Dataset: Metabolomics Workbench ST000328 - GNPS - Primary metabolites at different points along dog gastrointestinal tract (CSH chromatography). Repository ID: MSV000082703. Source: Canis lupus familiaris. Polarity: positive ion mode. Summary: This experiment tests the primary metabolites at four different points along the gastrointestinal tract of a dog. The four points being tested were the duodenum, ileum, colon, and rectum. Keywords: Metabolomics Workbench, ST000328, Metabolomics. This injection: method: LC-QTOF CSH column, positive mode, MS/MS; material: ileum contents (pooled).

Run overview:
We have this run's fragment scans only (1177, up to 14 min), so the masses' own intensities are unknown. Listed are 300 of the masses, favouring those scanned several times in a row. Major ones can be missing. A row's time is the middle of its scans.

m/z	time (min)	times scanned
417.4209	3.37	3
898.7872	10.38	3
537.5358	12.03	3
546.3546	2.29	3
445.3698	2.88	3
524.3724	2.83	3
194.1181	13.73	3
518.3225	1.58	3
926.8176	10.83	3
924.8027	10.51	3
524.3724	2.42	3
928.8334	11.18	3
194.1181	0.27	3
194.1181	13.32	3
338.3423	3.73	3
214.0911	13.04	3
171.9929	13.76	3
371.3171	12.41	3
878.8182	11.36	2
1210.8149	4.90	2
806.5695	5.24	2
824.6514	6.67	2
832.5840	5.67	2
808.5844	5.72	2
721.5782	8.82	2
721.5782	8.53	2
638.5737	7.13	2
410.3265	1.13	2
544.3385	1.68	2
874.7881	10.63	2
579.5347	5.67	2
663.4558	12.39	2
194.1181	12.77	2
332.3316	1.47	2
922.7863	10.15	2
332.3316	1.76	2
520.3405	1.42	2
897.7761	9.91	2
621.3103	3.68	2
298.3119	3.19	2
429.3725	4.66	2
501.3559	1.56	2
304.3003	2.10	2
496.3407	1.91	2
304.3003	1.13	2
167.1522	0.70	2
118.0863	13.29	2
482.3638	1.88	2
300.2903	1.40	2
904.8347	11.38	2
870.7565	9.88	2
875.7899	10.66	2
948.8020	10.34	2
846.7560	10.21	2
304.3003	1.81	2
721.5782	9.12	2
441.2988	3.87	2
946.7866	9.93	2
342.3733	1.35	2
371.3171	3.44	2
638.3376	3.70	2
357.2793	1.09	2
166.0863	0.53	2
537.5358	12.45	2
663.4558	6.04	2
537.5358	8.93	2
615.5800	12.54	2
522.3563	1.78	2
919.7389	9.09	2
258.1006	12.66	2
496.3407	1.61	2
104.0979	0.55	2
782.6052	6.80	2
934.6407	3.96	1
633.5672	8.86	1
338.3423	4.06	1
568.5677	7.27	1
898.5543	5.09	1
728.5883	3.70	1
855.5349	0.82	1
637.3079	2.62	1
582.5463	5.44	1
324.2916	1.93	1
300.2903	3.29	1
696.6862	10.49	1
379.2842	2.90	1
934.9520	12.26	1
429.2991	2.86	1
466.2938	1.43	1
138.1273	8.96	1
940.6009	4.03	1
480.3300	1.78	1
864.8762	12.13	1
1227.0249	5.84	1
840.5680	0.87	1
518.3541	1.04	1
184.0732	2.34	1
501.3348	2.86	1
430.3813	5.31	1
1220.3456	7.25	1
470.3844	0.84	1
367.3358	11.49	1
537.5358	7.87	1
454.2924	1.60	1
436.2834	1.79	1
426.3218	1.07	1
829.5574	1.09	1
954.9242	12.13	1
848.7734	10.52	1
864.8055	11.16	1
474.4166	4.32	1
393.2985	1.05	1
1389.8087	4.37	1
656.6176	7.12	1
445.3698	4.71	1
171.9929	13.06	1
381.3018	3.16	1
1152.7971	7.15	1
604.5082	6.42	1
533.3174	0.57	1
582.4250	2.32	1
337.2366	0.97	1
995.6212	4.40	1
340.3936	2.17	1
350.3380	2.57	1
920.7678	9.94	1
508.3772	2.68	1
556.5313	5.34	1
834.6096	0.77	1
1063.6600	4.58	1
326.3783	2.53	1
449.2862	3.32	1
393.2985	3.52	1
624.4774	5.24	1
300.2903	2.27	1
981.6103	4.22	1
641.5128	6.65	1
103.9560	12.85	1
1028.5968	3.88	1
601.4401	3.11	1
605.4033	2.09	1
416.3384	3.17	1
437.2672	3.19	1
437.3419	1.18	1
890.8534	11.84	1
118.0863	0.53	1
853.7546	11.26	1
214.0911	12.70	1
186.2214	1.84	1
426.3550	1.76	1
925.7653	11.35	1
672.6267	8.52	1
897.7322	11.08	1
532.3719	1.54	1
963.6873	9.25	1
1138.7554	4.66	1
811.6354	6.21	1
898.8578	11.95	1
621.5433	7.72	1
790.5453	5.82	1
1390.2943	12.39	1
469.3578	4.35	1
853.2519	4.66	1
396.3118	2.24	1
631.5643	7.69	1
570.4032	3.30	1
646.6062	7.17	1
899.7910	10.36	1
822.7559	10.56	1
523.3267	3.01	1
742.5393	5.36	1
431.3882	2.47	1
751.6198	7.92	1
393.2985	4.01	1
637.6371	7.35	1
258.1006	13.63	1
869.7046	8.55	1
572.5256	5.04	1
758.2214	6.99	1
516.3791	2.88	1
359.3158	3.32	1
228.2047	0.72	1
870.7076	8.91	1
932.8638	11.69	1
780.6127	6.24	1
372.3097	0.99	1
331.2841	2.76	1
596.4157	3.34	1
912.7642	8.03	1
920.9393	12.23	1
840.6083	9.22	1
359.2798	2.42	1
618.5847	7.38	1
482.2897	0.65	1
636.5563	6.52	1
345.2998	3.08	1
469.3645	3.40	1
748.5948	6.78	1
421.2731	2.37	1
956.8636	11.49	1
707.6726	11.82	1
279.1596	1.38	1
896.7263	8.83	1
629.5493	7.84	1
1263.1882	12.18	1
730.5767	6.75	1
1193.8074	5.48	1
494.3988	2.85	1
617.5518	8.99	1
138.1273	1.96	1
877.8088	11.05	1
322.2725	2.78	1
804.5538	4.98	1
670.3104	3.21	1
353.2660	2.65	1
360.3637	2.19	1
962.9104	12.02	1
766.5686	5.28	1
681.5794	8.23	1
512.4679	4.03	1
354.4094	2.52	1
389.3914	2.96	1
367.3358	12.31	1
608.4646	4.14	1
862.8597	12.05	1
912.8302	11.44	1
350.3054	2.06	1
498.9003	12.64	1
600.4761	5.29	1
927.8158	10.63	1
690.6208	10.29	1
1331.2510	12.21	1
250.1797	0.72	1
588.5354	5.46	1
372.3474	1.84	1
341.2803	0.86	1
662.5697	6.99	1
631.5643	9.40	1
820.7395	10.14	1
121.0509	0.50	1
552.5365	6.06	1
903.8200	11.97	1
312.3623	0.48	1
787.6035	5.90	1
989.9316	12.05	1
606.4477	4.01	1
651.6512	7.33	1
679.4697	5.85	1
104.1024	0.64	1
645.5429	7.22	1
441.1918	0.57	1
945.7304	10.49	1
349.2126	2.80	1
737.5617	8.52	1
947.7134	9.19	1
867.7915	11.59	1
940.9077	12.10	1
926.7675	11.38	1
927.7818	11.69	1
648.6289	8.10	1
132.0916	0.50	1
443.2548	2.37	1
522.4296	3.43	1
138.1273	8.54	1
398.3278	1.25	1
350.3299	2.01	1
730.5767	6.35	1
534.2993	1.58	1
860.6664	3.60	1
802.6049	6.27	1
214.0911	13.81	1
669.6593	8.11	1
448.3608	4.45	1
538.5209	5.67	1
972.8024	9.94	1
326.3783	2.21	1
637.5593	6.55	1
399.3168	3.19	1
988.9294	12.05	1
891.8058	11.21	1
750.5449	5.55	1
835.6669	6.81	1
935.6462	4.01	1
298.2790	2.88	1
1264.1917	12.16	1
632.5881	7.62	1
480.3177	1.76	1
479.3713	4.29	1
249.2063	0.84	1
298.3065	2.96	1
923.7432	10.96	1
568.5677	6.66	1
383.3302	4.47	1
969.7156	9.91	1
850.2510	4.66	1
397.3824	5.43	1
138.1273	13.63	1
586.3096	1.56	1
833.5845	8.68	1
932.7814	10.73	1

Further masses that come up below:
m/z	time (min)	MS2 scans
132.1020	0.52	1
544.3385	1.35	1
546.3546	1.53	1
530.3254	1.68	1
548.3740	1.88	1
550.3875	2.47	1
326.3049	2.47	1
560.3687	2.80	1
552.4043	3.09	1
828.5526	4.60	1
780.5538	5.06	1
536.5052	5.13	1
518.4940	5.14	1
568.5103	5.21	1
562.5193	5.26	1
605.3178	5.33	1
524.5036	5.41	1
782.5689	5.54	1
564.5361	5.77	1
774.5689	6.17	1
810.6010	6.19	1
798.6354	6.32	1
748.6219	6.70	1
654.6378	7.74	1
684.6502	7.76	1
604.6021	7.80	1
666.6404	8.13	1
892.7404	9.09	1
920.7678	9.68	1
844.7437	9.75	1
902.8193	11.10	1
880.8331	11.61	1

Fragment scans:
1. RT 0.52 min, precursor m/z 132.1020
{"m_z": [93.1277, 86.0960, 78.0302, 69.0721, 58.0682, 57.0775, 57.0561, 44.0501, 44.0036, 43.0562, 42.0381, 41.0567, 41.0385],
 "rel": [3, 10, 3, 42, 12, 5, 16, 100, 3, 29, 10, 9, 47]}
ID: Tentatively Leucine, CC(C)CC(N)C(=O)O or a related isomer (C6H13NO2, [M+H]+). (p = 0.59). Likely class: Carboxylic acids and derivatives. This scan alone may not settle the call.
Annotated peaks:
- 86.0960 C5H12N+
- 44.0501 C2H6N+
- 41.0385 C3H5+

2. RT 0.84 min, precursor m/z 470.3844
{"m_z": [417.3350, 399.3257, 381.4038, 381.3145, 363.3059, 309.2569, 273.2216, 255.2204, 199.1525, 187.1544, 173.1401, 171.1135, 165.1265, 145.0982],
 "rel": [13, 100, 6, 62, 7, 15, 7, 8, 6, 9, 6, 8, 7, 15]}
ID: Tentatively 5beta-Bufol, CC(CCCC(C)(O)CO)C1CCC2C3C(O)CC4CC(O)CCC4(C)C3CC(O)C12C or a related isomer (C27H48O5, [M+NH4]+). (p = 0.58). Likely class: Steroids and steroid derivatives.
Annotated peaks:
- 417.3350 C27H45O3+
- 399.3257 C27H43O2+
- 381.3145 C27H41O+
- 165.1265 C11H17O+
Chance of each structure for C27H48O5 [M+NH4]+:
- 5beta-Bufol, CC(CCCC(C)(O)CO)C1CCC2C3C(O)CC4CC(O)CCC4(C)C3CC(O)C12C: 0.23
- 5b-Cholestane-3a,7a,12a,23R,25-pentol, CC(CC(O)CC(C)(C)O)C1CCC2C3C(O)CC4CC(O)CCC4(C)C3CC(O)C12C: 0.16
- CC(CO)CC(O)CC(C)C1CCC2C3C(O)CC4CC(O)CCC4(C)C3CC(O)C12C: 0.04
- none of these: 0.57

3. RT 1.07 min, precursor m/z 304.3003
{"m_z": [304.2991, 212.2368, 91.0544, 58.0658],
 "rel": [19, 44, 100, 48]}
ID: [M]+ of C21H38N: Benzododecinium, CCCCCCCCCCCC[N+](C)(C)Cc1ccccc1, or an isomer much like it. (p = 0.97).
Annotated peaks:
- 304.2991 precursor
- 212.2368 C14H30N+
- 91.0544 C7H7+
- 58.0658 C3H8N+

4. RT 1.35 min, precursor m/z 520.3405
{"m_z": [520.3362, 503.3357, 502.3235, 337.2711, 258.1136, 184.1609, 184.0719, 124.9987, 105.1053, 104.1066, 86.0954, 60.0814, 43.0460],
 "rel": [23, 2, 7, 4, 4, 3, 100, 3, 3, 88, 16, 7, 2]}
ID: Fragments are those of a lysophosphatidylcholine. Mass fits LPC 18:2, C26H50NO7P, as [M+H]+. The chain is known only by its carbons and double bonds.
Annotated peaks:
- 520.3362 precursor
- 184.0719 C5H15NO4P+
- 104.1066 C5H14NO+
- 86.0954 C5H12N+
- 60.0814 C3H10N+

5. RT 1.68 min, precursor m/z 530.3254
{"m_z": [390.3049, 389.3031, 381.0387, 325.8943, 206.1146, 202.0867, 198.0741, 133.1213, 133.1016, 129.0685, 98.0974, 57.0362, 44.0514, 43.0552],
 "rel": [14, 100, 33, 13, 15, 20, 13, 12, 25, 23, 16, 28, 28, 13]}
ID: Level 3: LPE 22:4 | C27H48NO7P | [M+H]+. The chain is known only by its carbons and double bonds.
Annotated peaks:
- 389.3031 C25H41O3+
- 133.1213 C7H17O2+
- 133.1016 C10H13+
- 129.0685 C10H9+

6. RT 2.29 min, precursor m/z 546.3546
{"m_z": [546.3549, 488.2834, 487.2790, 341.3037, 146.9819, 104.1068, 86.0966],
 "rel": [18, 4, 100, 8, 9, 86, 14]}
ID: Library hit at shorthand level: LPC 18:0 | C26H54NO7P | [M+Na]+. Belongs to lysophosphatidylcholine.
Annotated peaks:
- 546.3549 precursor
- 487.2790 C23H45NaO7P+
- 341.3037 C21H41O3+
- 146.9819 C2H5NaO4P+
- 104.1068 C5H14NO+
- 86.0966 C5H12N+

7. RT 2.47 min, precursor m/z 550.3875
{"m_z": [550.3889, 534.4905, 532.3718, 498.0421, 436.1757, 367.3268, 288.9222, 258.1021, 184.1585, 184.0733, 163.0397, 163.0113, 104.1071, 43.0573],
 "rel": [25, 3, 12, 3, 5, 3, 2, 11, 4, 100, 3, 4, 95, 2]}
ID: LPC 20:1, C28H56NO7P, [M+H]+; lysophosphatidylcholine by its class-specific fragments. Double-bond position and branching are not determined.
Annotated peaks:
- 550.3889 precursor
- 532.3718 C28H55NO6P+
- 184.0733 C5H15NO4P+
- 104.1071 C5H14NO+

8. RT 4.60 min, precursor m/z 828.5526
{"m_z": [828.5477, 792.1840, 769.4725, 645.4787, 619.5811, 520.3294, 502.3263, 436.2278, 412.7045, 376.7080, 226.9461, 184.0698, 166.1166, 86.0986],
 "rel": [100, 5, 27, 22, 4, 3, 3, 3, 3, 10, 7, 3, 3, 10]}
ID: A weak lead: PC 38:6, C46H80NO8P, [M+Na]+. (p = 0.64).
Annotated peaks:
- 828.5477 precursor
- 769.4725 C43H71NaO8P+
- 619.5811 C44H75O+

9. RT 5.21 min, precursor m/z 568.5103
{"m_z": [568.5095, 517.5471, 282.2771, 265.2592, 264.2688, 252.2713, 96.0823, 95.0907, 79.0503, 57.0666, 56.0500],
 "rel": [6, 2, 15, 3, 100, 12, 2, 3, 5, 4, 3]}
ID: Probably Cer 38:5;O2, C38H67NO3, as [M+H-H2O]+. (p = 0.76).
Annotated peaks:
- 568.5095 precursor
- 282.2771 C18H36NO+
- 264.2688 C18H34N+

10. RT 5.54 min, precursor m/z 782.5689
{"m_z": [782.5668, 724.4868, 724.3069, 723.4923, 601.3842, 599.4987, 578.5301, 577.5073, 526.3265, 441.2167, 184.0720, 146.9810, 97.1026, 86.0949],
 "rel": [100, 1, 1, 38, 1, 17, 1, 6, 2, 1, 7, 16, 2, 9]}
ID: [M+Na]+ of PC 34:1, C42H82NO8P. (p = 0.91).
Annotated peaks:
- 782.5668 precursor
- 723.4923 C39H73NaO8P+
- 526.3265 C26H50NNaO6P+
- 146.9810 C2H5NaO4P+

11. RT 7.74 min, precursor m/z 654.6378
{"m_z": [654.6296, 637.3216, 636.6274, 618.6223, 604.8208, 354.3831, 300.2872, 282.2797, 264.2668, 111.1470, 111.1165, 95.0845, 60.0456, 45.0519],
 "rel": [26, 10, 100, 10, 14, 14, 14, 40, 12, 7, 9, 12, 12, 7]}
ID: A weak lead: Cer 41:0;O3, C41H83NO4, [M+H]+. This scan alone may not settle the call. (p = 0.55).
Annotated peaks:
- 654.6296 precursor
- 636.6274 C41H82NO3+
- 300.2872 C18H38NO2+
- 264.2668 C18H34N+
- 111.1165 C8H15+
- 95.0845 C7H11+

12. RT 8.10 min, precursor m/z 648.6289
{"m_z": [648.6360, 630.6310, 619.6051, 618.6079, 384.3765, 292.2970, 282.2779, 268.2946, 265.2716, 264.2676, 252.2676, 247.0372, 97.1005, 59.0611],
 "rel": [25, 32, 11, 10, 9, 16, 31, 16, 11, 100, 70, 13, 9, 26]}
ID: Level 3: Cer 18:1;O2/24:1 | C42H81NO3 | [M+H]+.
Annotated peaks:
- 282.2779 C18H36NO+
- 264.2676 C18H34N+
- 252.2676 C17H34N+
- 97.1005 C7H13+

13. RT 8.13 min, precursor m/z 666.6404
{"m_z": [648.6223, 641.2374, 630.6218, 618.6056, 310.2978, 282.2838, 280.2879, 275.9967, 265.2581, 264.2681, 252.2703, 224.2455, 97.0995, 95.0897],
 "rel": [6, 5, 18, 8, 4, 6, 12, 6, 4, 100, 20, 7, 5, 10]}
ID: A weak lead: Cer 42:1;O3, C42H83NO4, [M+H]+. This scan alone may not settle the call. (p = 0.69).
Annotated peaks:
- 264.2681 C18H34N+

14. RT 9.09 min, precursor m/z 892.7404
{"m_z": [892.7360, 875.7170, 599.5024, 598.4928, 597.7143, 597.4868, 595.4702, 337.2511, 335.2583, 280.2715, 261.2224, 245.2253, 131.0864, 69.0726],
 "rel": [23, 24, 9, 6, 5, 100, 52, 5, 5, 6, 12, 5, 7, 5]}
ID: Lipid: TG 54:8 (C57H94O6, [M+NH4]+). Only the total of carbons and double bonds is known.
Annotated peaks:
- 892.7360 precursor
- 599.5024 C39H67O4+
- 597.4868 C39H65O4+
- 595.4702 C39H63O4+
- 337.2511 C24H33O+
- 335.2583 C21H35O3+
- 245.2253 C18H29+

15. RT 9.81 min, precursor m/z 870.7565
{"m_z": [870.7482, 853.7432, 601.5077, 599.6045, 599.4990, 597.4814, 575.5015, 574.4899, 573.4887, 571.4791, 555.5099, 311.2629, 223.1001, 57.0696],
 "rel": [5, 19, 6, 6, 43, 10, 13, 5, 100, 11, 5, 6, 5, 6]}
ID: [M+NH4]+ of TG 52:5, C55H96O6 (rule-based lipid annotation).
Annotated peaks:
- 870.7482 precursor
- 599.4990 C39H67O4+
- 575.5015 C37H67O4+
- 555.5099 C38H67O2+
- 57.0696 C4H9+

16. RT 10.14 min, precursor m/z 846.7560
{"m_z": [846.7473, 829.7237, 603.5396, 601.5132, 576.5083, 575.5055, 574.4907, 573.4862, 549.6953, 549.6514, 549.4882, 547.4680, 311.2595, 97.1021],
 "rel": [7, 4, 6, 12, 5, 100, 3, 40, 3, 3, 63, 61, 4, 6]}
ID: Level 3: TG 50:3 | C53H96O6 | [M+NH4]+. Sum composition; the individual chains are not resolved.
Annotated peaks:
- 846.7473 precursor
- 573.4862 C37H65O4+
- 547.4680 C35H63O4+

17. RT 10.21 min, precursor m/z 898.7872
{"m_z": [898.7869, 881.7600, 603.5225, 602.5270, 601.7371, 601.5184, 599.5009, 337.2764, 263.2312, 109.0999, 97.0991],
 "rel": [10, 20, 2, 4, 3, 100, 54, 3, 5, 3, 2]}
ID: triacylglycerol; TG 54:5; C57H100O6; [M+NH4]+.
Annotated peaks:
- 898.7869 precursor
- 881.7600 C57H101O6+
- 601.5184 C39H69O4+
- 599.5009 C39H67O4+

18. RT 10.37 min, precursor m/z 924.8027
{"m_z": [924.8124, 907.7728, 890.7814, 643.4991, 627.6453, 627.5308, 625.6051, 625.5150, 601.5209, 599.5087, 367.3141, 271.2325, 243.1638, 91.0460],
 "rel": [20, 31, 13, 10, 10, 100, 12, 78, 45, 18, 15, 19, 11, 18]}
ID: Level 3: TG 56:6 | C59H102O6 | [M+NH4]+. Sum composition; the individual chains are not resolved.
Annotated peaks:
- 907.7728 C59H103O6+
- 627.5308 C41H71O4+
- 625.5150 C41H69O4+

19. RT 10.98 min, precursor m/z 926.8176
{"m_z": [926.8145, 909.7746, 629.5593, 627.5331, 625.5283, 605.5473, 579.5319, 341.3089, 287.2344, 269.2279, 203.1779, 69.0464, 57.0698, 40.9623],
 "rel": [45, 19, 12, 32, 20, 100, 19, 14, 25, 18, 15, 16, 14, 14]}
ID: [M+NH4]+ of TG 56:5, C59H104O6 (rule-based lipid annotation).
Annotated peaks:
- 926.8145 precursor
- 627.5331 C41H71O4+
- 605.5473 C39H73O4+
- 579.5319 C37H71O4+
- 203.1779 C15H23+
- 57.0698 C4H9+

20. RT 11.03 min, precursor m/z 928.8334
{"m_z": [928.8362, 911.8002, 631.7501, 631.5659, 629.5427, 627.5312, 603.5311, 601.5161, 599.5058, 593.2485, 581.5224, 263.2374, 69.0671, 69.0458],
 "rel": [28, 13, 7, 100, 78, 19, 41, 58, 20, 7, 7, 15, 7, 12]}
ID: triacylglycerol; TG 56:4; C59H106O6; [M+NH4]+.
Annotated peaks:
- 928.8362 precursor
- 911.8002 C59H107O6+
- 631.5659 C41H75O4+
- 627.5312 C41H71O4+
- 603.5311 C39H71O4+
- 601.5161 C39H69O4+

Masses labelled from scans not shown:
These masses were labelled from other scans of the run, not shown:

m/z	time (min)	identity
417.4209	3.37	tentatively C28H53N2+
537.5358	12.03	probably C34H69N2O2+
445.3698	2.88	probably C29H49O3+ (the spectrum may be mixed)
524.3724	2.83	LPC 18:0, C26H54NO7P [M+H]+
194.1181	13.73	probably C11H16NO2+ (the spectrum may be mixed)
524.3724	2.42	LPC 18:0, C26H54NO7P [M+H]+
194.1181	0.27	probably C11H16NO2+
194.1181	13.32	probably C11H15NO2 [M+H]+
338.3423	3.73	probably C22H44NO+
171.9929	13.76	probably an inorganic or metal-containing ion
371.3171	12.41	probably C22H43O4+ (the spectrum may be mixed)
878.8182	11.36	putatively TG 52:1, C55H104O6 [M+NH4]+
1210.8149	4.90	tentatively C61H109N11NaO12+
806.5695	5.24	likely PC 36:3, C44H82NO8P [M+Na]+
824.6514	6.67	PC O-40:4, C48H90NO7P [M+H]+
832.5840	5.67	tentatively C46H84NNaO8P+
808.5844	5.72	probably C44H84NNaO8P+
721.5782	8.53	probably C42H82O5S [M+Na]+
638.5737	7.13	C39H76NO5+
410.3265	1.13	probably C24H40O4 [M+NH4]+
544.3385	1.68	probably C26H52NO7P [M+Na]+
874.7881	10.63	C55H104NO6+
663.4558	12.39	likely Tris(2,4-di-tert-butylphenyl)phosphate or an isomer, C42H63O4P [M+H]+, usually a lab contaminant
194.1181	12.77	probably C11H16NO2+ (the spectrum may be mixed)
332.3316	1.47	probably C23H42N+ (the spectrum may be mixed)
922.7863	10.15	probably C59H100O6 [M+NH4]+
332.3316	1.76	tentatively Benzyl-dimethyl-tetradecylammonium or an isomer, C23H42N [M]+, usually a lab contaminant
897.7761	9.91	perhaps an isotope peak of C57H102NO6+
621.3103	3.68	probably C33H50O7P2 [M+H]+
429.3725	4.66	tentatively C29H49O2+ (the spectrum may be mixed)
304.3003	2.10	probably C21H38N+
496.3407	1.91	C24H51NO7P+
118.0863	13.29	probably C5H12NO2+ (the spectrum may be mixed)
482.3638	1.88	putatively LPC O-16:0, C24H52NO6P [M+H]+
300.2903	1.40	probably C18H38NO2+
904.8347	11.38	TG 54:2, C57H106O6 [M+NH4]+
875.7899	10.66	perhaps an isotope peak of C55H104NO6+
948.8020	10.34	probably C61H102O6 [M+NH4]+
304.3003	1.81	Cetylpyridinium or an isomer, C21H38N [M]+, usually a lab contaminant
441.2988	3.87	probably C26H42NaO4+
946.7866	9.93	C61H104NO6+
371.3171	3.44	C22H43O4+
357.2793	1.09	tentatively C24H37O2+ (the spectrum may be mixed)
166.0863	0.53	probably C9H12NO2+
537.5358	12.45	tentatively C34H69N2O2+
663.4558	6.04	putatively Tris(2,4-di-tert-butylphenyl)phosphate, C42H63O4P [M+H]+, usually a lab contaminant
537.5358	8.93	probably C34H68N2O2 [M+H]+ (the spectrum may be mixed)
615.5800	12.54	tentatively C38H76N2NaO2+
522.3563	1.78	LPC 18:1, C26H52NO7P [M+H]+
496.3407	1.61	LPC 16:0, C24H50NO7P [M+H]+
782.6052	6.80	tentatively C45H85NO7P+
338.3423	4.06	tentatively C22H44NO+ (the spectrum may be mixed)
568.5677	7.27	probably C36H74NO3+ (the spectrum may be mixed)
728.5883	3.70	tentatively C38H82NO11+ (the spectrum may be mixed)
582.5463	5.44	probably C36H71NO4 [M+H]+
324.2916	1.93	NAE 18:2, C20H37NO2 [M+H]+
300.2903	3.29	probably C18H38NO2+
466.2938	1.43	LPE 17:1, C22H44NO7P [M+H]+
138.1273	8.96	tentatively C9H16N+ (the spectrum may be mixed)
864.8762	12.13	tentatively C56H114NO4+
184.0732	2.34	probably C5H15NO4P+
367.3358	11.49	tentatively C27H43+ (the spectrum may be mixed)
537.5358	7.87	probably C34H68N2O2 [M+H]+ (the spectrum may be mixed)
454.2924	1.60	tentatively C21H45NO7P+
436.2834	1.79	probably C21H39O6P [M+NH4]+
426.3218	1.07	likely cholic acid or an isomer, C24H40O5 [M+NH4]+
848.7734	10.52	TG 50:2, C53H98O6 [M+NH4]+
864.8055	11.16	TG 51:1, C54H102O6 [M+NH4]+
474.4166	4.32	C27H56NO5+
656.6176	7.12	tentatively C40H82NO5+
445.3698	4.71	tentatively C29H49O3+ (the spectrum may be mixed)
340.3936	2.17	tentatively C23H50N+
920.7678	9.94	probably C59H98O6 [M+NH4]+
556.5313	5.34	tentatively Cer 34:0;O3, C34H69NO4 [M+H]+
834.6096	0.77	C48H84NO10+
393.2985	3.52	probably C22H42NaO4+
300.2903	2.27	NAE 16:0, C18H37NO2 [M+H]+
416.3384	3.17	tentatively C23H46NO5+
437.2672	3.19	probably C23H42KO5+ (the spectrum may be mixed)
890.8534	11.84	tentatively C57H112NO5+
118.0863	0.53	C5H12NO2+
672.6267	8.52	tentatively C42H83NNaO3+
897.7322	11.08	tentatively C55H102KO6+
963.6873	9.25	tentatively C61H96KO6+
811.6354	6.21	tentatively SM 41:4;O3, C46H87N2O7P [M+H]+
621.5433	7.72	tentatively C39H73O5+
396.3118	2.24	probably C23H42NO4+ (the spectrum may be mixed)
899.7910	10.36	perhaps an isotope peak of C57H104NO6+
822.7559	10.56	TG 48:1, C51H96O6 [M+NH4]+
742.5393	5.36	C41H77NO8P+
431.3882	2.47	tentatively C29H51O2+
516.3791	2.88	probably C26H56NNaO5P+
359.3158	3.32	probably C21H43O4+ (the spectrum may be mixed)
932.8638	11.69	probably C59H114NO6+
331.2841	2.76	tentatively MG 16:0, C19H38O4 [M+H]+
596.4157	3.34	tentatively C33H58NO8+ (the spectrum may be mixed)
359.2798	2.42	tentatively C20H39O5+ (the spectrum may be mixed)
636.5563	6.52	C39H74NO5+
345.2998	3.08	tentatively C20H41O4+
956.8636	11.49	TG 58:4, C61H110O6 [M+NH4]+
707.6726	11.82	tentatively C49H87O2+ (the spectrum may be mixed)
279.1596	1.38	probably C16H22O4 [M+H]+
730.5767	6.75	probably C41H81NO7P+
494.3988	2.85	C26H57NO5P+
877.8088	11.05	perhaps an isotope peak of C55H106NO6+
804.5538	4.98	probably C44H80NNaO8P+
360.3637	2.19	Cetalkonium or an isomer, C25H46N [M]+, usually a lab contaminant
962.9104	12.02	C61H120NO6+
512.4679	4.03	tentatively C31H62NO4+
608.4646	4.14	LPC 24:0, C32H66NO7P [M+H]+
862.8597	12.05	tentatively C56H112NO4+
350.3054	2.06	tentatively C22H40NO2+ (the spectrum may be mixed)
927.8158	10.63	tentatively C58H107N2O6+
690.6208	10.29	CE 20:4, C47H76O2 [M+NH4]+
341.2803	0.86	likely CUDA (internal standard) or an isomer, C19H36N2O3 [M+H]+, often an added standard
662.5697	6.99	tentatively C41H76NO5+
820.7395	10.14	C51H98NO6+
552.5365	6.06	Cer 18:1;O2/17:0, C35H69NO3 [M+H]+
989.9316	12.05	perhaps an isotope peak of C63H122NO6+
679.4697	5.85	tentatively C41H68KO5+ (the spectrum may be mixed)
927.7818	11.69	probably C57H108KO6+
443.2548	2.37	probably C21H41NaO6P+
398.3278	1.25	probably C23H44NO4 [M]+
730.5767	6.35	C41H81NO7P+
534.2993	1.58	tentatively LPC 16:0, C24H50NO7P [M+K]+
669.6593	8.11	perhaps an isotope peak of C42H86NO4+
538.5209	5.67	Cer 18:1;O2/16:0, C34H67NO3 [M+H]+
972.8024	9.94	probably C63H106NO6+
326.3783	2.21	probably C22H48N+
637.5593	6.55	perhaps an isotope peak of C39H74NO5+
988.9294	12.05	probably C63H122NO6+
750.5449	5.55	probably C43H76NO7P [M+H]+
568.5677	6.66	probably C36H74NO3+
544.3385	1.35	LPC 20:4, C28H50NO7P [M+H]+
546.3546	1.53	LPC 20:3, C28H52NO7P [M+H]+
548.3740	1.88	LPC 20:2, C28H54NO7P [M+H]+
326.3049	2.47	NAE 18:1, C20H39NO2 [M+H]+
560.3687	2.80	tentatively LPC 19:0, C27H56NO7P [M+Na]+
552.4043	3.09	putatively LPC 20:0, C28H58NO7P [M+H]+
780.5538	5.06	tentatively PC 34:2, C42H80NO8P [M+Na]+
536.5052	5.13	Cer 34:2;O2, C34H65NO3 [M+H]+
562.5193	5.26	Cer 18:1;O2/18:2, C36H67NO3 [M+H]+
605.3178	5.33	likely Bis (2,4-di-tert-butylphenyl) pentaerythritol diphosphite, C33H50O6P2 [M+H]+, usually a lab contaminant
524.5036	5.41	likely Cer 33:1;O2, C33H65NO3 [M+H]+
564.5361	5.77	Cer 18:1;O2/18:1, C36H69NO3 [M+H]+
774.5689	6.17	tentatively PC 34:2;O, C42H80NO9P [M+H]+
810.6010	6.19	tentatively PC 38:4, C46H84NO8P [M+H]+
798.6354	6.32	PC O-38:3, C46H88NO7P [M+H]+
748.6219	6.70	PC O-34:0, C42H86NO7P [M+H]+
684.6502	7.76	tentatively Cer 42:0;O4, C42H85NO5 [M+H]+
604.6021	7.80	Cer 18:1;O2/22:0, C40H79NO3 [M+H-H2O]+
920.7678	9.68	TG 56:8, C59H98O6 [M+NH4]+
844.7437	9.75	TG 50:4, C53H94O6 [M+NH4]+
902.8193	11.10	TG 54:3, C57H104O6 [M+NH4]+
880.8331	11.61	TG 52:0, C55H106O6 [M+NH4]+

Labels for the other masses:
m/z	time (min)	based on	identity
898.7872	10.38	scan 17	TG 54:5, C57H100O6 [M+NH4]+
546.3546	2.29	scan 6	putatively LPC 18:0, C26H54NO7P [M+Na]+
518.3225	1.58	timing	probably [M+Na]+ of the molecule that gives 496.3407 (LPC 16:0)
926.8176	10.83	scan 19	TG 56:5, C59H104O6 [M+NH4]+
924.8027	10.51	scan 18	TG 56:6, C59H102O6 [M+NH4]+
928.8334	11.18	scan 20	TG 56:4, C59H106O6 [M+NH4]+
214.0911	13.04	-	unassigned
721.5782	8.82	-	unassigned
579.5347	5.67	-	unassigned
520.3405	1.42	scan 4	LPC 18:2, C26H50NO7P [M+H]+
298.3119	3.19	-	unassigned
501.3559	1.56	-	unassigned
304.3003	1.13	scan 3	Benzododecinium or an isomer, C21H38N [M]+, usually a lab contaminant
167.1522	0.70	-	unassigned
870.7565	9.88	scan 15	TG 52:5, C55H96O6 [M+NH4]+
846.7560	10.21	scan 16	TG 50:3, C53H96O6 [M+NH4]+
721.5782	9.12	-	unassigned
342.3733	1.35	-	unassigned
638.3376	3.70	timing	probably [M+NH4]+ of the molecule that gives 621.3103 (C33H50O7P2)
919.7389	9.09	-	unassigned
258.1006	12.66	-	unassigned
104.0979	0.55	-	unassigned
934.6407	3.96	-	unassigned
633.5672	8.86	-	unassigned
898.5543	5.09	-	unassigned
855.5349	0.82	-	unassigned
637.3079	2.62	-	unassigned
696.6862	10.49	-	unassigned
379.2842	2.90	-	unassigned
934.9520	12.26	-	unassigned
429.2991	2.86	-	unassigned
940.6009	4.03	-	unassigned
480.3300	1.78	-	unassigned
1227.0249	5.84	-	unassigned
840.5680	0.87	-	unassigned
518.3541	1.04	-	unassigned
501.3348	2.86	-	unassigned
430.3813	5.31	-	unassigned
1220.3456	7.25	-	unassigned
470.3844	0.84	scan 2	tentatively 5beta-Bufol or an isomer, C27H48O5 [M+NH4]+
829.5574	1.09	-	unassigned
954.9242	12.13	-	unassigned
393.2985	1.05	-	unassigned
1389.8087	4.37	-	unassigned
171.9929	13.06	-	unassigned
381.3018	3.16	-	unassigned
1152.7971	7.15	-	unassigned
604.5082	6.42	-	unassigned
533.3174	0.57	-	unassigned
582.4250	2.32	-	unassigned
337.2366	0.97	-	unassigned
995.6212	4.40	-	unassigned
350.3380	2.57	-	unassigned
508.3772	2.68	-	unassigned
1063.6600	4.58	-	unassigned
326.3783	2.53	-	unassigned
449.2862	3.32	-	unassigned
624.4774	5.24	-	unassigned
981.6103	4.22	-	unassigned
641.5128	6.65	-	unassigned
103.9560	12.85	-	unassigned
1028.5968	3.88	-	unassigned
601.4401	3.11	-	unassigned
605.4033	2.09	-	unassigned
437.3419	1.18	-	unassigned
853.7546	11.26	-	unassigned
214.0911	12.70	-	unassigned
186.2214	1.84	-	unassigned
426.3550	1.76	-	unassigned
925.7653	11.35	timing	probably [M+K]+ of the molecule that gives 904.8347 (TG 54:2)
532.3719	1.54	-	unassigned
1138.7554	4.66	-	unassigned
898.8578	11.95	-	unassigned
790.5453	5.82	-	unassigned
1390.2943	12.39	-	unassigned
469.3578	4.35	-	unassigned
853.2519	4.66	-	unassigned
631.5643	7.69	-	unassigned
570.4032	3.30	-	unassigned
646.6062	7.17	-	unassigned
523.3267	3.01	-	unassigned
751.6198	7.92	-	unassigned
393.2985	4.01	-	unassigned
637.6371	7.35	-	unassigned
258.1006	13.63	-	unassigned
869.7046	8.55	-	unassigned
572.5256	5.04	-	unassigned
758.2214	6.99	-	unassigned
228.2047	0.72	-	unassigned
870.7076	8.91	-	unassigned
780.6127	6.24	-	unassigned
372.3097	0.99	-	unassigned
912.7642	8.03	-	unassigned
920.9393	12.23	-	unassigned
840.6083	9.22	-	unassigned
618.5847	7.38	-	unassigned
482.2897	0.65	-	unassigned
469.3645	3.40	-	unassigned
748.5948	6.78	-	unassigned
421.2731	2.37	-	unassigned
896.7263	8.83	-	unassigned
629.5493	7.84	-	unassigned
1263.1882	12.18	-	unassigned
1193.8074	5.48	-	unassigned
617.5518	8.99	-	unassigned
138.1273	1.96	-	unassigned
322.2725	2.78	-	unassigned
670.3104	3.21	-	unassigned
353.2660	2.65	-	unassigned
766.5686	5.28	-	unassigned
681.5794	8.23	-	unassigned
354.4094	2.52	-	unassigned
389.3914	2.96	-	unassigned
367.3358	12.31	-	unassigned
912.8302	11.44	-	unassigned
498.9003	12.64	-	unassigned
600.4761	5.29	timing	probably [M+K]+ of the molecule that gives 562.5193 (Cer 18:1;O2/18:2)
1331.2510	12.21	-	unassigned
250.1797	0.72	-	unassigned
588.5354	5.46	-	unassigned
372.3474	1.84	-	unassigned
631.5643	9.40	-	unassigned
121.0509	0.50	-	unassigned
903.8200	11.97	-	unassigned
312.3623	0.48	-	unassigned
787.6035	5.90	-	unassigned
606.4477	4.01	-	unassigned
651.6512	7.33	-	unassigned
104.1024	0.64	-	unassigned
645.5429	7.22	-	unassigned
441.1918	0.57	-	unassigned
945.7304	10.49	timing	probably [M+K]+ of the molecule that gives 924.8027 (TG 56:6)
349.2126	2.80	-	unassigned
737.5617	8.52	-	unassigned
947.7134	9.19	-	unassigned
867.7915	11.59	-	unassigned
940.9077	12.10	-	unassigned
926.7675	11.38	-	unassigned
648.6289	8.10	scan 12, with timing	Cer 18:1;O2/24:1, C42H81NO3 [M+H]+, though it may just be [M+H-H2O]+ of the molecule that gives 666.6404 (tentatively Cer 42:1;O3)
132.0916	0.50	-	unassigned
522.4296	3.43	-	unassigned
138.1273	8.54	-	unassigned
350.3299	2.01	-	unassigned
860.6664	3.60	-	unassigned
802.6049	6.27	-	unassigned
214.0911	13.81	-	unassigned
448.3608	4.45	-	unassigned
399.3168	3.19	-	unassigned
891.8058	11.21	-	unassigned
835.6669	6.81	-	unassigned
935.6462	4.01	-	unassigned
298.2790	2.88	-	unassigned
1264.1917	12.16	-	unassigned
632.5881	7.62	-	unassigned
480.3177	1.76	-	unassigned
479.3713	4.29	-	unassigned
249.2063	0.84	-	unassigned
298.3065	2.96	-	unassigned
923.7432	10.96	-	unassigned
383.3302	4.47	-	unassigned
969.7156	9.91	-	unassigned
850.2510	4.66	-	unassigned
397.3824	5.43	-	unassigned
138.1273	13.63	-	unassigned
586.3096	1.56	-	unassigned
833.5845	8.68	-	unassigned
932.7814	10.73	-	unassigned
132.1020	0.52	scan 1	tentatively Leucine or an isomer, C6H13NO2 [M+H]+
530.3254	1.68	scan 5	LPE 22:4, C27H48NO7P [M+H]+
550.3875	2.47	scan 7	LPC 20:1, C28H56NO7P [M+H]+
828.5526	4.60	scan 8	tentatively PC 38:6, C46H80NO8P [M+Na]+
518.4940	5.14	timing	probably [M+H-H2O]+ of the molecule that gives 536.5052 (Cer 34:2;O2)
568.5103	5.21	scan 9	likely Cer 38:5;O2, C38H67NO3 [M+H-H2O]+
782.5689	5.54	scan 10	PC 34:1, C42H82NO8P [M+Na]+
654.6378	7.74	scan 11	tentatively Cer 41:0;O3, C41H83NO4 [M+H]+
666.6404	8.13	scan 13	tentatively Cer 42:1;O3, C42H83NO4 [M+H]+
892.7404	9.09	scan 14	TG 54:8, C57H94O6 [M+NH4]+

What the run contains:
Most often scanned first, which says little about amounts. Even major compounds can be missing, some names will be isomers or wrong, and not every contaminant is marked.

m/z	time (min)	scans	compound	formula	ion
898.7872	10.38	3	TG 54:5	C57H100O6	[M+NH4]+
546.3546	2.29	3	putatively LPC 18:0	C26H54NO7P	[M+Na]+
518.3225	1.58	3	LPC 16:0	C24H50NO7P	probably [M+Na]+
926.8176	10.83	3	TG 56:5	C59H104O6	[M+NH4]+
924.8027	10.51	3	TG 56:6	C59H102O6	[M+NH4]+
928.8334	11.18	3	TG 56:4	C59H106O6	[M+NH4]+
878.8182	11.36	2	putatively TG 52:1	C55H104O6	[M+NH4]+
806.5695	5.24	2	likely PC 36:3	C44H82NO8P	[M+Na]+
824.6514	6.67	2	PC O-40:4	C48H90NO7P	[M+H]+
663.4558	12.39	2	likely Tris(2,4-di-tert-butylphenyl)phosphate or an isomer, usually a lab contaminant	C42H63O4P	[M+H]+
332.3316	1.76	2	tentatively Benzyl-dimethyl-tetradecylammonium or an isomer, usually a lab contaminant	C23H42N	[M]+
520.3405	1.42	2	LPC 18:2	C26H50NO7P	[M+H]+
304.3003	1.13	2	Benzododecinium or an isomer, usually a lab contaminant	C21H38N	[M]+
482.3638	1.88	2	putatively LPC O-16:0	C24H52NO6P	[M+H]+
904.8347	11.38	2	TG 54:2	C57H106O6	[M+NH4]+
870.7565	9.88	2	TG 52:5	C55H96O6	[M+NH4]+
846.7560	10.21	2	TG 50:3	C53H96O6	[M+NH4]+
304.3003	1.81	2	Cetylpyridinium or an isomer, usually a lab contaminant	C21H38N	[M]+
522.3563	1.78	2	LPC 18:1	C26H52NO7P	[M+H]+
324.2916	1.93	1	NAE 18:2	C20H37NO2	[M+H]+
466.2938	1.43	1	LPE 17:1	C22H44NO7P	[M+H]+
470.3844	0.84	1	tentatively 5beta-Bufol or an isomer	C27H48O5	[M+NH4]+
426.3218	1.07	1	likely cholic acid or an isomer	C24H40O5	[M+NH4]+
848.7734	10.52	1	TG 50:2	C53H98O6	[M+NH4]+
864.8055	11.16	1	TG 51:1	C54H102O6	[M+NH4]+
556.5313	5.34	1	tentatively Cer 34:0;O3	C34H69NO4	[M+H]+
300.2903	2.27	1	NAE 16:0	C18H37NO2	[M+H]+
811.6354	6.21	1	tentatively SM 41:4;O3	C46H87N2O7P	[M+H]+
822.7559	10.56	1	TG 48:1	C51H96O6	[M+NH4]+
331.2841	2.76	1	tentatively MG 16:0	C19H38O4	[M+H]+
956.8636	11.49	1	TG 58:4	C61H110O6	[M+NH4]+
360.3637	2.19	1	Cetalkonium or an isomer, usually a lab contaminant	C25H46N	[M]+
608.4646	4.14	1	LPC 24:0	C32H66NO7P	[M+H]+
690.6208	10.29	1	CE 20:4	C47H76O2	[M+NH4]+
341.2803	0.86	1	likely CUDA (internal standard) or an isomer, often an added standard	C19H36N2O3	[M+H]+
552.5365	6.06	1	Cer 18:1;O2/17:0	C35H69NO3	[M+H]+
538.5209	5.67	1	Cer 18:1;O2/16:0	C34H67NO3	[M+H]+
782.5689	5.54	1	PC 34:1	C42H82NO8P	[M+Na]+
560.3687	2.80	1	tentatively LPC 19:0	C27H56NO7P	[M+Na]+
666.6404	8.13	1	tentatively Cer 42:1;O3	C42H83NO4	[M+H]+
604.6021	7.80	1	Cer 18:1;O2/22:0	C40H79NO3	[M+H-H2O]+
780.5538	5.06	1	tentatively PC 34:2	C42H80NO8P	[M+Na]+
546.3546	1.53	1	LPC 20:3	C28H52NO7P	[M+H]+
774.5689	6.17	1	tentatively PC 34:2;O	C42H80NO9P	[M+H]+
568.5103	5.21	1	likely Cer 38:5;O2	C38H67NO3	[M+H-H2O]+
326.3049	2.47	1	NAE 18:1	C20H39NO2	[M+H]+
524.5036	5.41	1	likely Cer 33:1;O2	C33H65NO3	[M+H]+
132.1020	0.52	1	tentatively Leucine or an isomer	C6H13NO2	[M+H]+
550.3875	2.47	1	LPC 20:1	C28H56NO7P	[M+H]+
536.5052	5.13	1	Cer 34:2;O2	C34H65NO3	[M+H]+
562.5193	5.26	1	Cer 18:1;O2/18:2	C36H67NO3	[M+H]+
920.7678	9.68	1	TG 56:8	C59H98O6	[M+NH4]+
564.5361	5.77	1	Cer 18:1;O2/18:1	C36H69NO3	[M+H]+
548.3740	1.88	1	LPC 20:2	C28H54NO7P	[M+H]+
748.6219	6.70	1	PC O-34:0	C42H86NO7P	[M+H]+
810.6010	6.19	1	tentatively PC 38:4	C46H84NO8P	[M+H]+
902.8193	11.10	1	TG 54:3	C57H104O6	[M+NH4]+
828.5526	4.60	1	tentatively PC 38:6	C46H80NO8P	[M+Na]+
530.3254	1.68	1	LPE 22:4	C27H48NO7P	[M+H]+
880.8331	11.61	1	TG 52:0	C55H106O6	[M+NH4]+
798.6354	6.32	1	PC O-38:3	C46H88NO7P	[M+H]+
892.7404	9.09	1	TG 54:8	C57H94O6	[M+NH4]+
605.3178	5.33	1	likely Bis (2,4-di-tert-butylphenyl) pentaerythritol diphosphite, usually a lab contaminant	C33H50O6P2	[M+H]+
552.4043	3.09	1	putatively LPC 20:0	C28H58NO7P	[M+H]+
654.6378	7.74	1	tentatively Cer 41:0;O3	C41H83NO4	[M+H]+
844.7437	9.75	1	TG 50:4	C53H94O6	[M+NH4]+
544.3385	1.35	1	LPC 20:4	C28H50NO7P	[M+H]+
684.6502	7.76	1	tentatively Cer 42:0;O4	C42H85NO5	[M+H]+